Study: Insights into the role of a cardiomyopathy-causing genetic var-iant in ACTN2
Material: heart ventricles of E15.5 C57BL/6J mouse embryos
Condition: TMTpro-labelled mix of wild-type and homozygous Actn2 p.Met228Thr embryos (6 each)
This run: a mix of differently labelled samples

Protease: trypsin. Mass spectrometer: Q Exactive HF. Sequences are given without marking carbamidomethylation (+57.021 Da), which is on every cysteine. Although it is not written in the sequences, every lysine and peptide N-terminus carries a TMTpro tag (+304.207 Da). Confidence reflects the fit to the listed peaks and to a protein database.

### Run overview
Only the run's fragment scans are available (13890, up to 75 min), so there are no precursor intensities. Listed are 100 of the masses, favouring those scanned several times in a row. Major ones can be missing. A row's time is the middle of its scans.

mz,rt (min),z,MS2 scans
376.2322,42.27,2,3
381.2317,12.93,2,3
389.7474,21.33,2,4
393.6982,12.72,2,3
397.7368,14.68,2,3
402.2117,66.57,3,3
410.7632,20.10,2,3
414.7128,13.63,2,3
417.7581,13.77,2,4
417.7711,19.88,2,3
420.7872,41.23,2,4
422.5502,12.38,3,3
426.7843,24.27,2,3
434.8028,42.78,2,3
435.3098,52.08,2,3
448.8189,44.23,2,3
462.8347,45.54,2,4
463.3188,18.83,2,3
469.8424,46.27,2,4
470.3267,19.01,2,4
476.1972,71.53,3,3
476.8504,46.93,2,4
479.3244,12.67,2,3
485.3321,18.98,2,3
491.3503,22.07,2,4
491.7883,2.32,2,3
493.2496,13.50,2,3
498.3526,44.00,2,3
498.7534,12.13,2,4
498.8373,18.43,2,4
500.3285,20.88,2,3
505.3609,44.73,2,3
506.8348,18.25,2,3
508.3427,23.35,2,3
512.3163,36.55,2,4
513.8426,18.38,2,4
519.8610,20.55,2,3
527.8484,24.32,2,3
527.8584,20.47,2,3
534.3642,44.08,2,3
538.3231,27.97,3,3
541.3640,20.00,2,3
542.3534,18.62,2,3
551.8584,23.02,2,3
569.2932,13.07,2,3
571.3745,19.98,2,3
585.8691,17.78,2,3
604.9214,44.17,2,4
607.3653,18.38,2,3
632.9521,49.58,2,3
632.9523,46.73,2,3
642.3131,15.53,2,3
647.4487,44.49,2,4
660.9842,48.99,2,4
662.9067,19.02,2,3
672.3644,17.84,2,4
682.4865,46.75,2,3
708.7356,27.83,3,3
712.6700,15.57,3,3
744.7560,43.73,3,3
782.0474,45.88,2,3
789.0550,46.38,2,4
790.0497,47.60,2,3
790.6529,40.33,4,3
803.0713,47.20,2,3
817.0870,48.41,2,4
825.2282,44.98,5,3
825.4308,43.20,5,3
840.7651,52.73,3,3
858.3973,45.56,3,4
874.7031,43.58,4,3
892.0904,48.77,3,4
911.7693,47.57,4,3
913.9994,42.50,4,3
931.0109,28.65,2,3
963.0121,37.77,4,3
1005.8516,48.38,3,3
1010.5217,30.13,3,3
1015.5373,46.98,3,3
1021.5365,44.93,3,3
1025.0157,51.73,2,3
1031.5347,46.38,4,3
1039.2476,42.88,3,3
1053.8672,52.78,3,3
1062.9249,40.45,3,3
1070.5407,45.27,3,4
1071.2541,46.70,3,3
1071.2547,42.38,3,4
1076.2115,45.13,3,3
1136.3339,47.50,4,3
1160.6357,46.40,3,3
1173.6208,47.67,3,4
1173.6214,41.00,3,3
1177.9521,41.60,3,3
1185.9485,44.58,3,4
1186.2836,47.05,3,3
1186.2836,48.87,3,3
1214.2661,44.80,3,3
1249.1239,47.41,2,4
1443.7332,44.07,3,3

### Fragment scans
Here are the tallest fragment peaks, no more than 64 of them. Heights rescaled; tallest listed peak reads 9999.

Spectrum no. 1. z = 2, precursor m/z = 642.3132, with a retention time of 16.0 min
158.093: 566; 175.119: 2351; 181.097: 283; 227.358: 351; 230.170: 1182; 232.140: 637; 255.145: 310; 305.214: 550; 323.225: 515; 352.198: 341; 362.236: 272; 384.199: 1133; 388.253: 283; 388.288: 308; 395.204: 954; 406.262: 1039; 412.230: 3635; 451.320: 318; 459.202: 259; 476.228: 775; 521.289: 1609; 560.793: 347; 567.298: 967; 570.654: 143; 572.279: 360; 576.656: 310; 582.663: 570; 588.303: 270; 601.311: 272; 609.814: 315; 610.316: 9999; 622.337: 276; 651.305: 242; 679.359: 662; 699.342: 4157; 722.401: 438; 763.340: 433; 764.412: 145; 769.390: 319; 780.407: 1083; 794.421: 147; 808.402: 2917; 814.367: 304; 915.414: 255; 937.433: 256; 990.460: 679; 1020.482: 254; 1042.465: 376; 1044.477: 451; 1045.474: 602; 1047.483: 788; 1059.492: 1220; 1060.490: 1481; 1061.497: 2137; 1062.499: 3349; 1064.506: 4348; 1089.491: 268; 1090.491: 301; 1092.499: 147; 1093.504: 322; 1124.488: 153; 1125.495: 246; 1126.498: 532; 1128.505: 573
Interpretation: TDTGEPM[Oxidation]GR
Match probability: 99%
From: Heat shock protein HSP 90-alpha (Hsp90aa1, P07901)
Assignments:
158.093	y1-NH3
175.119	y1
232.140	y2
305.214	cleaved tag
406.262	b1
412.230	y4-CH4SO
459.202	y4-NH3
476.228	y4
521.289	b2
610.316	prec-CH4SO^2
622.337	b3
679.359	b4
699.342	y7-CH4SO
763.340	y7
780.407	a5
808.402	b5
814.367	y8-CH4SO

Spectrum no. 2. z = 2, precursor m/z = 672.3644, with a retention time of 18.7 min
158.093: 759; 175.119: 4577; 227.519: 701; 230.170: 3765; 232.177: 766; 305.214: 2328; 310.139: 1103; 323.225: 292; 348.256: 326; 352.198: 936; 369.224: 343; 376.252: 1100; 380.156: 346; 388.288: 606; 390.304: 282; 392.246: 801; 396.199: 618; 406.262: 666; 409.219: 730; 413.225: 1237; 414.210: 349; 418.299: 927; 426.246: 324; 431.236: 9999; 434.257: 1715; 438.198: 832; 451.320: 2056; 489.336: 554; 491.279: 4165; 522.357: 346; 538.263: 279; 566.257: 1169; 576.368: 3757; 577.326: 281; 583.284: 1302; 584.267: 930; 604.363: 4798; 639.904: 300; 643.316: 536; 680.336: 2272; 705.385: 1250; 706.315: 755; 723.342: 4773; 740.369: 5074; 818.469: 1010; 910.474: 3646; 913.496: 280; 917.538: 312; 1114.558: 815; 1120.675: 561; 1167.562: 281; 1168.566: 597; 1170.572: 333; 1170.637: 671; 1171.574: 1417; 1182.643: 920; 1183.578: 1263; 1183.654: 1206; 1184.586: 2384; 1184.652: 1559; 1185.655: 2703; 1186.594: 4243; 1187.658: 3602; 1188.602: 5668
Interpretation: EGIPPDQQR
Match probability: 99%
From: Ubiquitin-ribosomal protein eS31 fusion protein (Rps27a, P62983) (or a close relative)
Assignments:
158.093	y1-NH3
175.119	y1
305.214	cleaved tag
310.139	PPD internal
406.262	a1
413.225	y3-H2O
414.210	y3-NH3
431.236	y3
434.257	b1
438.198	PPDQ internal
491.279	b2
566.257	PPDQQ internal
576.368	a3
604.363	b3
643.316	y5
723.342	y6-NH3
740.369	y6
910.474	y8
913.496	b6

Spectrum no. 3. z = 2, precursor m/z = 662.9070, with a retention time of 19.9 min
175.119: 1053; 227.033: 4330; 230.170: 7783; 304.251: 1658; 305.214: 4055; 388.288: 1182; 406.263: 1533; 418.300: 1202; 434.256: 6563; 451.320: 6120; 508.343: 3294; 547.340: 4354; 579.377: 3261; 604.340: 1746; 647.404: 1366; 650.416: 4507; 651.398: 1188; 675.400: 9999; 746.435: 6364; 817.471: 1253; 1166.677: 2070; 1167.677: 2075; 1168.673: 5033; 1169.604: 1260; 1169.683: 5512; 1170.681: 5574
Interpretation: ELQAAGK
Match probability: 99%
From: Glucose-6-phosphate isomerase (Gpi, P06745)
Assignments:
305.214	cleaved tag
406.263	a1
434.256	b1
451.320	y1
508.343	y2
547.340	b2
579.377	y3
647.404	a3
650.416	y4
675.400	b3
746.435	b4
817.471	b5

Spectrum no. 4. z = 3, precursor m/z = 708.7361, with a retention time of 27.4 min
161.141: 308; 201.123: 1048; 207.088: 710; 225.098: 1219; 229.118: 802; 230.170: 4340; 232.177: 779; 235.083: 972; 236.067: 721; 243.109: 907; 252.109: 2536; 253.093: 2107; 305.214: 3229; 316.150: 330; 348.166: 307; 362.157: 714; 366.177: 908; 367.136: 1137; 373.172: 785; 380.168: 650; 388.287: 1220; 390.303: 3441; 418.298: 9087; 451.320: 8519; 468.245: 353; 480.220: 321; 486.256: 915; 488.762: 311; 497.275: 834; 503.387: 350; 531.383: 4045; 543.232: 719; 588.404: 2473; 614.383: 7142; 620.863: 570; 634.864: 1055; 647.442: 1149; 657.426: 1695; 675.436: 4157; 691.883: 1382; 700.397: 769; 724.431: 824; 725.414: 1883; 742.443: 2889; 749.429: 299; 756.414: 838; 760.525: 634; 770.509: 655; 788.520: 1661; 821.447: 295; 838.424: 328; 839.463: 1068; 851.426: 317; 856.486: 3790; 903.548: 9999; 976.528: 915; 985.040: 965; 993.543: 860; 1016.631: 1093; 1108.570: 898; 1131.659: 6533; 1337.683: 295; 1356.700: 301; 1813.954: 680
Interpretation: LLGSLDIDHNQYK
Match probability: 99%
From: Myosin-7 (Myh7, Q91Z83) (or a close relative)
Assignments:
201.123	SL internal
225.098	DH-CO internal
229.118	LD internal
243.109	NQ internal
252.109	HN internal
253.093	DH internal
305.214	cleaved tag
316.150	SLD internal
366.177	IDH internal
367.136	DHN internal
373.172	GSLD internal
380.168	HNQ internal
390.303	a1
418.298	b1
451.320	y1
480.220	IDHN internal
488.762	y5-NH3^2
497.275	y5^2
503.387	a2
531.383	b2
543.232	HNQY internal
588.404	b3
614.383	y2
634.864	b9^2
647.442	a4
657.426	b4-H2O
675.436	b4
691.883	b10^2
724.431	y3-H2O
725.414	y3-NH3
742.443	y3
760.525	a5
770.509	b5-H2O
788.520	b5
839.463	y4-NH3
856.486	y4
903.548	b6
993.543	y5
1016.631	b7
1108.570	y6
1131.659	b8

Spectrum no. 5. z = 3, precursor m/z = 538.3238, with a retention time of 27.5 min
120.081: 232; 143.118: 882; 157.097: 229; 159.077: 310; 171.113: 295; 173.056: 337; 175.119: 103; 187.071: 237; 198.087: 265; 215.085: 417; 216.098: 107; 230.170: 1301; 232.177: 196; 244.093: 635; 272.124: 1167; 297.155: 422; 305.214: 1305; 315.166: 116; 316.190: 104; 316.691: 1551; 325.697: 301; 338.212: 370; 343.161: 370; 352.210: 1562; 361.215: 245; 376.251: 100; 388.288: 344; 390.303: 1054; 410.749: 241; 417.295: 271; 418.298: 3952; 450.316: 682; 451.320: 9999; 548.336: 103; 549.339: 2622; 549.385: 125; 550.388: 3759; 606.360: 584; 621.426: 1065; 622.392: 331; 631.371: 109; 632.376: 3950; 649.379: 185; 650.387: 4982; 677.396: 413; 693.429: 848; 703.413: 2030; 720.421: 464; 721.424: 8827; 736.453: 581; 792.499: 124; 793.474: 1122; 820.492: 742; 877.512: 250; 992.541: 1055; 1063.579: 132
Interpretation: IMTAVGDAVK
Match probability: 99%
From: Hemoglobin subunit zeta (Hbz, P06467) (or a close relative)
Assignments:
143.118	AV-CO internal
157.097	VG internal
159.077	DA-CO internal
171.113	AV internal
173.056	GD internal
187.071	DA internal
244.093	GDA internal
272.124	VGD internal
305.214	cleaved tag
343.161	AVGD internal
390.303	a1
418.298	b1
451.320	y1
549.339	b2
550.388	y2
621.426	y3
622.392	a3
632.376	b3-H2O
650.387	b3
693.429	a4
703.413	b4-H2O
721.424	b4
736.453	y4
792.499	a5
793.474	y5
820.492	b5
877.512	b6
992.541	b7
1063.579	b8

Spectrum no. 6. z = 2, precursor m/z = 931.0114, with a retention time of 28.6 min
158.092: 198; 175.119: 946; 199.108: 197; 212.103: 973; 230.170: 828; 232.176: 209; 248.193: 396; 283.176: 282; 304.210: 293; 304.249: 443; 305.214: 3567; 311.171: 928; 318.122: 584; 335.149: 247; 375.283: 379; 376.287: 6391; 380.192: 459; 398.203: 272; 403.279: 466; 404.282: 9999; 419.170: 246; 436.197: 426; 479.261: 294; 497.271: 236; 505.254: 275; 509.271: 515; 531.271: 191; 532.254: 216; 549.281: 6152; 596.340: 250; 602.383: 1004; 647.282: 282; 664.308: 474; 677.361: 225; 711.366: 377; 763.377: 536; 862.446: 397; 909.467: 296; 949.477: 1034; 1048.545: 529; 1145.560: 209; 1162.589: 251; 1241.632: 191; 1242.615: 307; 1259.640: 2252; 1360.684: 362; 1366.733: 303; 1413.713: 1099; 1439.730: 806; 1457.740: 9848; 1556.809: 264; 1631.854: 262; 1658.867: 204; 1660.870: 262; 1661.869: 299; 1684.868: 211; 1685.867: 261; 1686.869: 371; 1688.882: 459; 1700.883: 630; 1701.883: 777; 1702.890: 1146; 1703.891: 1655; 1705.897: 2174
Interpretation: VPTPNVSVVDLTCR
Match probability: 99%
From: Glyceraldehyde-3-phosphate dehydrogenase (Gapdh, P16858) (or a close relative)
Assignments:
158.092	y1-NH3
175.119	y1
199.108	PT internal
212.103	PN internal
305.214	cleaved tag
311.171	PNV internal
318.122	y2-NH3
335.149	y2
376.287	a1
398.203	PNVS internal
404.282	b1
419.170	y3-NH3
436.197	y3
497.271	PNVSV internal
509.271	PTPNV internal
531.271	y4-H2O
532.254	y4-NH3
549.281	y4
596.340	PNVSVV internal
602.383	b3
647.282	y5-NH3
664.308	y5
763.377	y6
862.446	y7
949.477	y8
1048.545	y9
1145.560	y10-NH3
1162.589	y10
1241.632	y11-H2O
1242.615	y11-NH3
1259.640	y11
1360.684	y12
1439.730	y13-H2O
1457.740	y13

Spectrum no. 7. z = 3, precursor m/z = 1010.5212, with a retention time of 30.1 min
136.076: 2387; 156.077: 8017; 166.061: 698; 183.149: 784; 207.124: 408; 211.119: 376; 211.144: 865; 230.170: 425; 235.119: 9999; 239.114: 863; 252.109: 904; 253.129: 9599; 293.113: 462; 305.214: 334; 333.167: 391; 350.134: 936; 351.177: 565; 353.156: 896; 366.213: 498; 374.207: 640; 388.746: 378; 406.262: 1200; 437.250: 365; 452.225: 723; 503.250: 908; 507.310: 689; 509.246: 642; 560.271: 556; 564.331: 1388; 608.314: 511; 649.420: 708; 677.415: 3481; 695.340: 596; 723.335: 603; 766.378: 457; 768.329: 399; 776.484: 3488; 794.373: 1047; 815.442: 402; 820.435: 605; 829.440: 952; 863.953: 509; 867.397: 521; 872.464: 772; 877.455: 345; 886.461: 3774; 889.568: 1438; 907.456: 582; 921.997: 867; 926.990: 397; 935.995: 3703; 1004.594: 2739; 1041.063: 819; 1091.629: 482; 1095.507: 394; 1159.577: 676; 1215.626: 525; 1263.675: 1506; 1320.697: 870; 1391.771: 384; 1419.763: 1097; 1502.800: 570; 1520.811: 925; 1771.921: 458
Interpretation: TTGIVLDSGDGVTHNVPIYEGYALPH
Match probability: 99%
From: Actin, alpha cardiac muscle 1 (Actc1, P68033) (or a close relative)
Assignments:
136.076	immonium Y
156.077	y1
183.149	PI-CO internal
211.119	TH-CO internal
211.144	PI internal
235.119	y2-H2O
239.114	TH internal
252.109	HN internal
253.129	y2
293.113	YE internal
305.214	cleaved tag
350.134	YEG internal
351.177	HNV internal
353.156	THN internal
366.213	y3
374.207	PIY internal
406.262	b1
437.250	y4
452.225	VTHN internal
503.250	PIYE internal
507.310	b2
560.271	PIYEG internal
564.331	b3
649.420	a4
677.415	b4
723.335	PIYEGY internal
776.484	b5
820.435	b14-H2O^2
829.440	b14^2
877.455	b15-H2O^2
886.461	b15^2
889.568	b6
926.990	b16-H2O^2
935.995	b16^2
1004.594	b7
1041.063	b18^2
1091.629	b8
1159.577	y10
1215.626	b21^2
1263.675	b10
1320.697	b11
1391.771	a12
1419.763	b12
1502.800	b13-H2O
1520.811	b13
1771.921	b15

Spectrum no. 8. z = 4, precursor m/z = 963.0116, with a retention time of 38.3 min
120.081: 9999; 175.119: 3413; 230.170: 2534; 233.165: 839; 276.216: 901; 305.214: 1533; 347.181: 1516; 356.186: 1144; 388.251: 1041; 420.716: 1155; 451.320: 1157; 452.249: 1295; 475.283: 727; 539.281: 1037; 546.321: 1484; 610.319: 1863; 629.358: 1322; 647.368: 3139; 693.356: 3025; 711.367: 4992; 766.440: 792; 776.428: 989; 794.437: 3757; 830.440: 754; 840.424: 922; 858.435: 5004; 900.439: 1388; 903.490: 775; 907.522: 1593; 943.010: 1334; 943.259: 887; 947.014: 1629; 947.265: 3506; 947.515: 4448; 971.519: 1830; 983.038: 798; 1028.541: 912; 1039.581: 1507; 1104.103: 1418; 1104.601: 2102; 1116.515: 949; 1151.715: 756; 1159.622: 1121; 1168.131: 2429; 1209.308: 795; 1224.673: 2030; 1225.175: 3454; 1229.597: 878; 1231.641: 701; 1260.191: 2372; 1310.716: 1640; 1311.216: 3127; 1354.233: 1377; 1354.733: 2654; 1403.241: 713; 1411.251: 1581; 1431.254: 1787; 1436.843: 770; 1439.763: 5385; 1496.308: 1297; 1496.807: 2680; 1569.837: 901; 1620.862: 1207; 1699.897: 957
Interpretation: M[Oxidation]SATFIGNSTAIQELFKRISEQFTAMFR
Match probability: 98%
From: Tubulin beta-4B chain (Tubb4b, P68372) (or a close relative)
Assignments:
120.081	immonium F
175.119	y1
305.214	cleaved tag
452.249	b1
475.283	b2-CH4SO
539.281	b2
546.321	b3-CH4SO
610.319	b3
647.368	b4-CH4SO
693.356	y11^2
711.367	b4
794.437	b5-CH4SO
830.440	a5
840.424	b5-H2O
858.435	b5
900.439	y7
907.522	b6-CH4SO
947.014	prec-CH4SO^4
947.265	prec-CH4SO^4 13C
947.515	prec-CH4SO^4 13C2
971.519	b6
983.038	y13^2
1028.541	b7
1039.581	y14^2
1104.103	y15^2
1104.601	y15^2 13C
1116.515	y9
1159.622	y16-NH3^2
1168.131	y16^2
1224.673	y17^2
1225.175	y17^2 13C
1260.191	y18^2
1310.716	b18^2
1311.216	b18^2 13C
1354.233	y20^2
1354.733	y20^2 13C
1411.251	y21^2
1431.254	y22-NH3^2
1439.763	y22^2
1496.308	y23^2
1496.807	y23^2 13C
1569.837	y24^2

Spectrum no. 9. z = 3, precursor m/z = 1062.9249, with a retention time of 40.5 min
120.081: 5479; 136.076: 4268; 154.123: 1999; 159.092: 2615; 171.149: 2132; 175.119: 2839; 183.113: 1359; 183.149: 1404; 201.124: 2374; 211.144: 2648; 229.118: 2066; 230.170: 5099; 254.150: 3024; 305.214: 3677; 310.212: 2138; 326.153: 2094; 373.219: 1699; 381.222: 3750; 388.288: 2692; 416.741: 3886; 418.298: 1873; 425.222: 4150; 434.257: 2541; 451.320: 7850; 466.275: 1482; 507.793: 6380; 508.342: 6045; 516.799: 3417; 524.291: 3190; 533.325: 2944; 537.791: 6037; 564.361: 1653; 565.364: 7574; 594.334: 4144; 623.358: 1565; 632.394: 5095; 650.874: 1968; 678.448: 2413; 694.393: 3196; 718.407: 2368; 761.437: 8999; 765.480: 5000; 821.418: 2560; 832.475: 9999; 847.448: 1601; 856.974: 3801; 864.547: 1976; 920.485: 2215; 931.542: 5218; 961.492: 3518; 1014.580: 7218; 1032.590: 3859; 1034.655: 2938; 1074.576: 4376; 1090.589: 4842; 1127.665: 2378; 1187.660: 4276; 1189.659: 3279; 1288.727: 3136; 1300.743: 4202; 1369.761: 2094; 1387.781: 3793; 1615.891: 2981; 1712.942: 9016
Interpretation: EVVEAVTIVETPPMVVVGIVGYVETPR
Match probability: 99%
From: Large ribosomal subunit protein uL3 (Rpl3, P27659)
Assignments:
136.076	immonium Y
175.119	y1
183.113	VT-H2O internal
201.124	VT internal
229.118	VE internal
305.214	cleaved tag
326.153	PPM internal
373.219	y3
425.222	PPMV internal
434.257	b1
524.291	PPMVV internal
533.325	b2
623.358	PPMVVV internal
632.394	b3
761.437	b4
821.418	y7
832.475	b5
856.974	y16^2
920.485	y8
931.542	b6
1014.580	b7-H2O
1032.590	b7
1090.589	y10
1127.665	b8-H2O
1189.659	y11
1288.727	y12
1615.891	y15
1712.942	y16

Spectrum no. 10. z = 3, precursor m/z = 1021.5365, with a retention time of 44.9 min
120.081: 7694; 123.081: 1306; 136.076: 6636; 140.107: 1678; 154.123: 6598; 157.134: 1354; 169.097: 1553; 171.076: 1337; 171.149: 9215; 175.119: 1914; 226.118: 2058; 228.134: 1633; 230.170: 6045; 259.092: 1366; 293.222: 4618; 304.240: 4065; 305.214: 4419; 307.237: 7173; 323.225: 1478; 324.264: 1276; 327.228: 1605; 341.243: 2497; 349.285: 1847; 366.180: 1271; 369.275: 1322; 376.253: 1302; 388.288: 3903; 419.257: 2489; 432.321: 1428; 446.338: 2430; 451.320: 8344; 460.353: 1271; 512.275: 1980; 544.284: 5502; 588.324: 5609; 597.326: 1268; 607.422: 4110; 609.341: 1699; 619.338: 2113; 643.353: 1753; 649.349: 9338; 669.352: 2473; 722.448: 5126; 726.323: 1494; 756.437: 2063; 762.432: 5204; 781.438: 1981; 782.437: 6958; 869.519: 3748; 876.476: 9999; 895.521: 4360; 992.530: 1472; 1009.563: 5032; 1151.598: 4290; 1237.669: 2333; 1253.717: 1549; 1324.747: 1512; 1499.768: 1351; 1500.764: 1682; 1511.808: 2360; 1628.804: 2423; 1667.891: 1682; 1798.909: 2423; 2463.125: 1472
Interpretation: NTEINFQLGIEFDEVTADDRK
Match probability: 99%
From: Fatty acid-binding protein, heart (Fabp3, P11404)
Assignments:
120.081	immonium F
305.214	cleaved tag
419.257	b1
451.320	y1
607.422	y2
619.338	y8^2
649.349	b3
722.448	y3
762.432	b4
876.476	b5
992.530	y6-NH3
1009.563	y6
1151.598	b7
1237.669	y8
1499.768	y10
1500.764	y10 13C
1628.804	y11
1798.909	y13

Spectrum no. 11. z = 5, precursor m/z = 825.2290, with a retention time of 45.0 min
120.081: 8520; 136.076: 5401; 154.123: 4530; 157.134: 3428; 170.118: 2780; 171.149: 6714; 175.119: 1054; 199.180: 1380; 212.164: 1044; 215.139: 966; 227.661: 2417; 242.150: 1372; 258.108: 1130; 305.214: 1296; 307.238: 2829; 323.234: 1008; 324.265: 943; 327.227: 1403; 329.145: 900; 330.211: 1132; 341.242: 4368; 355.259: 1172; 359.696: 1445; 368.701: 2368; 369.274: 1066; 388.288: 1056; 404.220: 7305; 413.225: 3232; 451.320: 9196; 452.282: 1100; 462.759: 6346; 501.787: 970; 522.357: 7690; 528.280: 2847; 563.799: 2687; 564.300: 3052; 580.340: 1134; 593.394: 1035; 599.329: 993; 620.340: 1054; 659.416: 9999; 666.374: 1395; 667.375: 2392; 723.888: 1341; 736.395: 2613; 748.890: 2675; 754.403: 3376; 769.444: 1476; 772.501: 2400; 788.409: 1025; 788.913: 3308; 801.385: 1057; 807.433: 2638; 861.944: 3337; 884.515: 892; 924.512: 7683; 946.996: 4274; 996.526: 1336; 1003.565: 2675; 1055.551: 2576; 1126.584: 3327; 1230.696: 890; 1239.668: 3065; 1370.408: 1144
Interpretation: FQSSAVMALQEASEAYLVGLFEDTNLCAIHAK
Match probability: 99%
From: Histone H3.2 (H3c2, P84228)
Assignments:
120.081	immonium F
136.076	immonium Y
242.150	LQ internal
258.108	QE internal
305.214	cleaved tag
329.145	QEA internal
330.211	y3^2
451.320	y1
452.282	b1
522.357	y2
580.340	b2
659.416	y3
666.374	y9^2
667.375	b3
723.888	y10^2
736.395	b4-H2O
754.403	b4
772.501	y4
788.409	y11^2
807.433	b5-H2O
861.944	y12^2
924.512	b6
946.996	y14^2
996.526	y15^2
1003.565	y6
1055.551	b7
1126.584	b8
1230.696	y8
1239.668	b9

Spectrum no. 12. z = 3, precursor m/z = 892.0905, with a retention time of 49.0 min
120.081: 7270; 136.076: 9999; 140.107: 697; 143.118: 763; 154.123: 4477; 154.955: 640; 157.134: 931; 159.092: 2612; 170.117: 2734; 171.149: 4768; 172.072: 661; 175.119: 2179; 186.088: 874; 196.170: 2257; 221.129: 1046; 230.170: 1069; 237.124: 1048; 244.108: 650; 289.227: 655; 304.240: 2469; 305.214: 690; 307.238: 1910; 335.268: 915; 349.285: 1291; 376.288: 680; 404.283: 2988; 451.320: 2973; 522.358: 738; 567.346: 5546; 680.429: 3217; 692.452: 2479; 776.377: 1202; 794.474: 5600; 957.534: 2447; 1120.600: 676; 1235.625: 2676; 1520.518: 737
Interpretation: VYINYYDMNAANVGWNGSTFA
Match probability: 90%
From: Macrophage migration inhibitory factor (Mif, P34884)
Assignments:
120.081	immonium F
136.076	immonium Y
159.092	immonium W
172.072	NG internal
186.088	NA internal
237.124	y2
244.108	GW internal
305.214	cleaved tag
376.288	a1
404.283	b1
567.346	b2
680.429	b3
794.474	b4
957.534	b5
1120.600	b6
1235.625	b7

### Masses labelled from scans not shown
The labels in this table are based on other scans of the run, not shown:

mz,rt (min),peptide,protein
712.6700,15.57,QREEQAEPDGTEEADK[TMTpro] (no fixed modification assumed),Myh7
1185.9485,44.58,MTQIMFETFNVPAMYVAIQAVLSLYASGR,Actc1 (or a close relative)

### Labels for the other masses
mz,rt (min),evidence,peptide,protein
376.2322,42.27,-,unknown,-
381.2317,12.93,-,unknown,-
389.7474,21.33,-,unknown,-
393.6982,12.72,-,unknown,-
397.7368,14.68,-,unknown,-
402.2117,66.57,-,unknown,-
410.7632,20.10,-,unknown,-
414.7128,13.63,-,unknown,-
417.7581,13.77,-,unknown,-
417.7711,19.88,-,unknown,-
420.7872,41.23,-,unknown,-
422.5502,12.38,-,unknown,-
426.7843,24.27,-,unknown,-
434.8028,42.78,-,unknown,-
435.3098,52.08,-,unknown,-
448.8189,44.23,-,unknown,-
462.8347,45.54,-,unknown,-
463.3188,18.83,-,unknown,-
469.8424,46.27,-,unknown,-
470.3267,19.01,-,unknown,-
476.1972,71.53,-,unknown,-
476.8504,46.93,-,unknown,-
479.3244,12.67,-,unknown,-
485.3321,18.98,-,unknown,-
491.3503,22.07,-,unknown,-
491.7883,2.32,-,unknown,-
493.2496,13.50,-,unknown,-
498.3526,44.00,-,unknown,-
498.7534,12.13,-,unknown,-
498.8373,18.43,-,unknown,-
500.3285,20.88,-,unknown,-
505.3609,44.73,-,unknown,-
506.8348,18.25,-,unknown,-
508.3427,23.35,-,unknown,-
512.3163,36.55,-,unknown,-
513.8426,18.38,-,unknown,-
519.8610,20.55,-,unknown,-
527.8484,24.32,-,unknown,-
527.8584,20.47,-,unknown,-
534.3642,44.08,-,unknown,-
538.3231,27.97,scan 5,IMTAVGDAVK,Hbz (or a close relative)
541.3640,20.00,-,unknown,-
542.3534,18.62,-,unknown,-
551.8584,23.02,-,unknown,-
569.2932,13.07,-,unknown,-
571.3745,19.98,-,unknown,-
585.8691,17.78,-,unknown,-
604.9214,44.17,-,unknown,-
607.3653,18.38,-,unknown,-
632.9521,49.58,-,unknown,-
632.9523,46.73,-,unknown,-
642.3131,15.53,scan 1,TDTGEPM[Oxidation]GR,Hsp90aa1
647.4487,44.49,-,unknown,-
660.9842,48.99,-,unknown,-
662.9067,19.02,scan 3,ELQAAGK,Gpi
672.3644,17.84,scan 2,EGIPPDQQR,Rps27a (or a close relative)
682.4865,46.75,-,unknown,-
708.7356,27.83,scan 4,LLGSLDIDHNQYK,Myh7 (or a close relative)
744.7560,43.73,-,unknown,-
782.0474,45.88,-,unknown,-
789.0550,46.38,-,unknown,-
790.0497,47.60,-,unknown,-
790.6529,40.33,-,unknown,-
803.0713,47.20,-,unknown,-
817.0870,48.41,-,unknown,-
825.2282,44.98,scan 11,FQSSAVMALQEASEAYLVGLFEDTNLCAIHAK,H3c2
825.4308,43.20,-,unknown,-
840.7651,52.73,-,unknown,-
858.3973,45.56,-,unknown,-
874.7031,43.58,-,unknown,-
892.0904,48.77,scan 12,VYINYYDMNAANVGWNGSTFA,Mif
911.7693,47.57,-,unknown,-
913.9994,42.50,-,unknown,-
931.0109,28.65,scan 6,VPTPNVSVVDLTCR,Gapdh (or a close relative)
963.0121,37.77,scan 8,M[Oxidation]SATFIGNSTAIQELFKRISEQFTAMFR,Tubb4b (or a close relative)
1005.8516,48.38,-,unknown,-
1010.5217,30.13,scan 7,TTGIVLDSGDGVTHNVPIYEGYALPH,Actc1 (or a close relative)
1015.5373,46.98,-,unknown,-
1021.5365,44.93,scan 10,NTEINFQLGIEFDEVTADDRK,Fabp3
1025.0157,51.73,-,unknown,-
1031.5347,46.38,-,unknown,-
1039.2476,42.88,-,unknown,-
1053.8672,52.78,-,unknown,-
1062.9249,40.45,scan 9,EVVEAVTIVETPPMVVVGIVGYVETPR,Rpl3
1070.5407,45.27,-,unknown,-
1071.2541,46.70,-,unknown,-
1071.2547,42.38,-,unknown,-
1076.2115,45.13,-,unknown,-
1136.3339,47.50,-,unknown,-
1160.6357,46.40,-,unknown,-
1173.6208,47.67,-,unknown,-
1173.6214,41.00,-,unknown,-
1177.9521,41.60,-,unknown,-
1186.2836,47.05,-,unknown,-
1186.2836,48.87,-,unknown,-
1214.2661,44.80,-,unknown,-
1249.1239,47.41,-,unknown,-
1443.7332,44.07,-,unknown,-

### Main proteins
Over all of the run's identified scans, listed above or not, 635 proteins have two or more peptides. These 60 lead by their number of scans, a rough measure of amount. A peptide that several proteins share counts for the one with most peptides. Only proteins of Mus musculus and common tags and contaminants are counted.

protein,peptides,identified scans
"Myosin-7 (Myh7, Q91Z83)",154,405
"Actin, alpha cardiac muscle 1 (Actc1, P68033) (or a close relative)",29,205
"Glyceraldehyde-3-phosphate dehydrogenase (Gapdh, P16858)",26,165
"Alpha-enolase (Eno1, P17182)",23,133
"Titin (Ttn, A2ASS6)",95,99
"Beta-globin (Hbb-bs, A8DUK4)",17,99
"ADP/ATP translocase 1 (Slc25a4, P48962)",25,87
"Heat shock cognate 71 kDa protein (Hspa8, P63017)",37,80
"ATP synthase F(1) complex catalytic subunit beta, mitochondrial (Atp5f1b, P56480)",31,74
"Elongation factor 1-alpha 1 (Eef1a1, P10126)",27,73
"Pyruvate kinase PKM (Pkm, P52480)",37,68
"Alpha-fetoprotein (Afp, P02772)",34,64
"ATP synthase F(1) complex subunit alpha, mitochondrial (Atp5f1a, Q03265)",31,64
"Actin, cytoplasmic 2 (Actg1, P63260) (or a close relative)",8,57
"Heat shock protein HSP 90-beta (Hsp90ab1, P11499)",37,56
"Tubulin beta-5 chain (Tubb5, P99024)",25,56
"Myosin regulatory light chain 2, ventricular/cardiac muscle isoform (Myl2, P51667)",19,55
"L-lactate dehydrogenase A chain (Ldha, P06151)",23,54
"Myosin-binding protein C, cardiac-type (Mybpc3, O70468)",43,53
"Alpha-actinin-2 (Actn2, Q9JI91)",37,52
"Solute carrier family 25 member 3 (Slc25a3, Q8VEM8)",16,52
"Albumin (Alb, P07724)",35,50
"Fructose-bisphosphate aldolase A (Aldoa, P05064)",24,50
"60 kDa heat shock protein, mitochondrial (Hspd1, P63038)",33,47
"Elongation factor 2 (Eef2, P58252)",28,47
"Myosin light chain 3 (Myl3, P09542)",15,47
"Cation-independent mannose-6-phosphate receptor (Igf2r, Q07113)",40,44
"Sarcoplasmic/endoplasmic reticulum calcium ATPase 2 (Atp2a2, O55143)",31,43
"Histone H3.2 (H3c2, P84228)",9,43
"Tubulin alpha-1A chain (Tuba1a, P68369) (or a close relative)",19,42
"Filamin-C (Flnc, Q8VHX6)",37,41
"Spectrin alpha chain, non-erythrocytic 1 (Sptan1, P16546)",36,40
"Myosin-6 (Myh6, Q02566)",29,40
"Desmin (Des, P31001)",26,40
"Phosphoglycerate kinase 1 (Pgk1, P09411)",23,40
"Aconitate hydratase, mitochondrial (Aco2, Q99KI0)",31,38
"Vimentin (Vim, P20152)",21,37
"Hemoglobin subunit alpha (Hba, P01942)",8,36
"Isocitrate dehydrogenase [NADP], mitochondrial (Idh2, P54071)",22,34
"Malate dehydrogenase, mitochondrial (Mdh2, P08249)",18,34
"L-lactate dehydrogenase B chain (Ldhb, P16125)",12,34
"Troponin C, slow skeletal and cardiac muscles (Tnnc1, P19123)",2,34
"Tropomyosin alpha-1 chain (Tpm1, P58771)",24,33
"Glucose-6-phosphate isomerase (Gpi, P06745)",22,33
"Transitional endoplasmic reticulum ATPase (Vcp, Q01853)",29,32
"Serpin H1 (Serpinh1, P19324)",20,32
"Histone H4 (H4c1, P62806)",13,32
"Myosin-10 (Myh10, Q61879)",29,31
"Non-selective voltage-gated ion channel VDAC1 (Vdac1, Q60932)",11,31
"Triosephosphate isomerase (Tpi1, P17751)",15,30
"Glycogen phosphorylase, muscle form (Pygm, Q9WUB3)",27,29
"Vinculin (Vcl, Q64727)",25,28
"Endoplasmin (Hsp90b1, P08113)",22,28
"Histone H2B type 1-C/E/G (H2bc4, Q6ZWY9) (or a close relative)",8,28
"Trifunctional enzyme subunit alpha, mitochondrial (Hadha, Q8BMS1)",20,27
"Endoplasmic reticulum chaperone BiP (Hspa5, P20029)",17,27
"Serotransferrin (Tf, Q921I1)",21,26
"Annexin A6 (Anxa6, P14824)",21,26
"14-3-3 protein epsilon (Ywhae, P62259)",15,25
"Phosphoglycerate mutase 2 (Pgam2, O70250)",14,25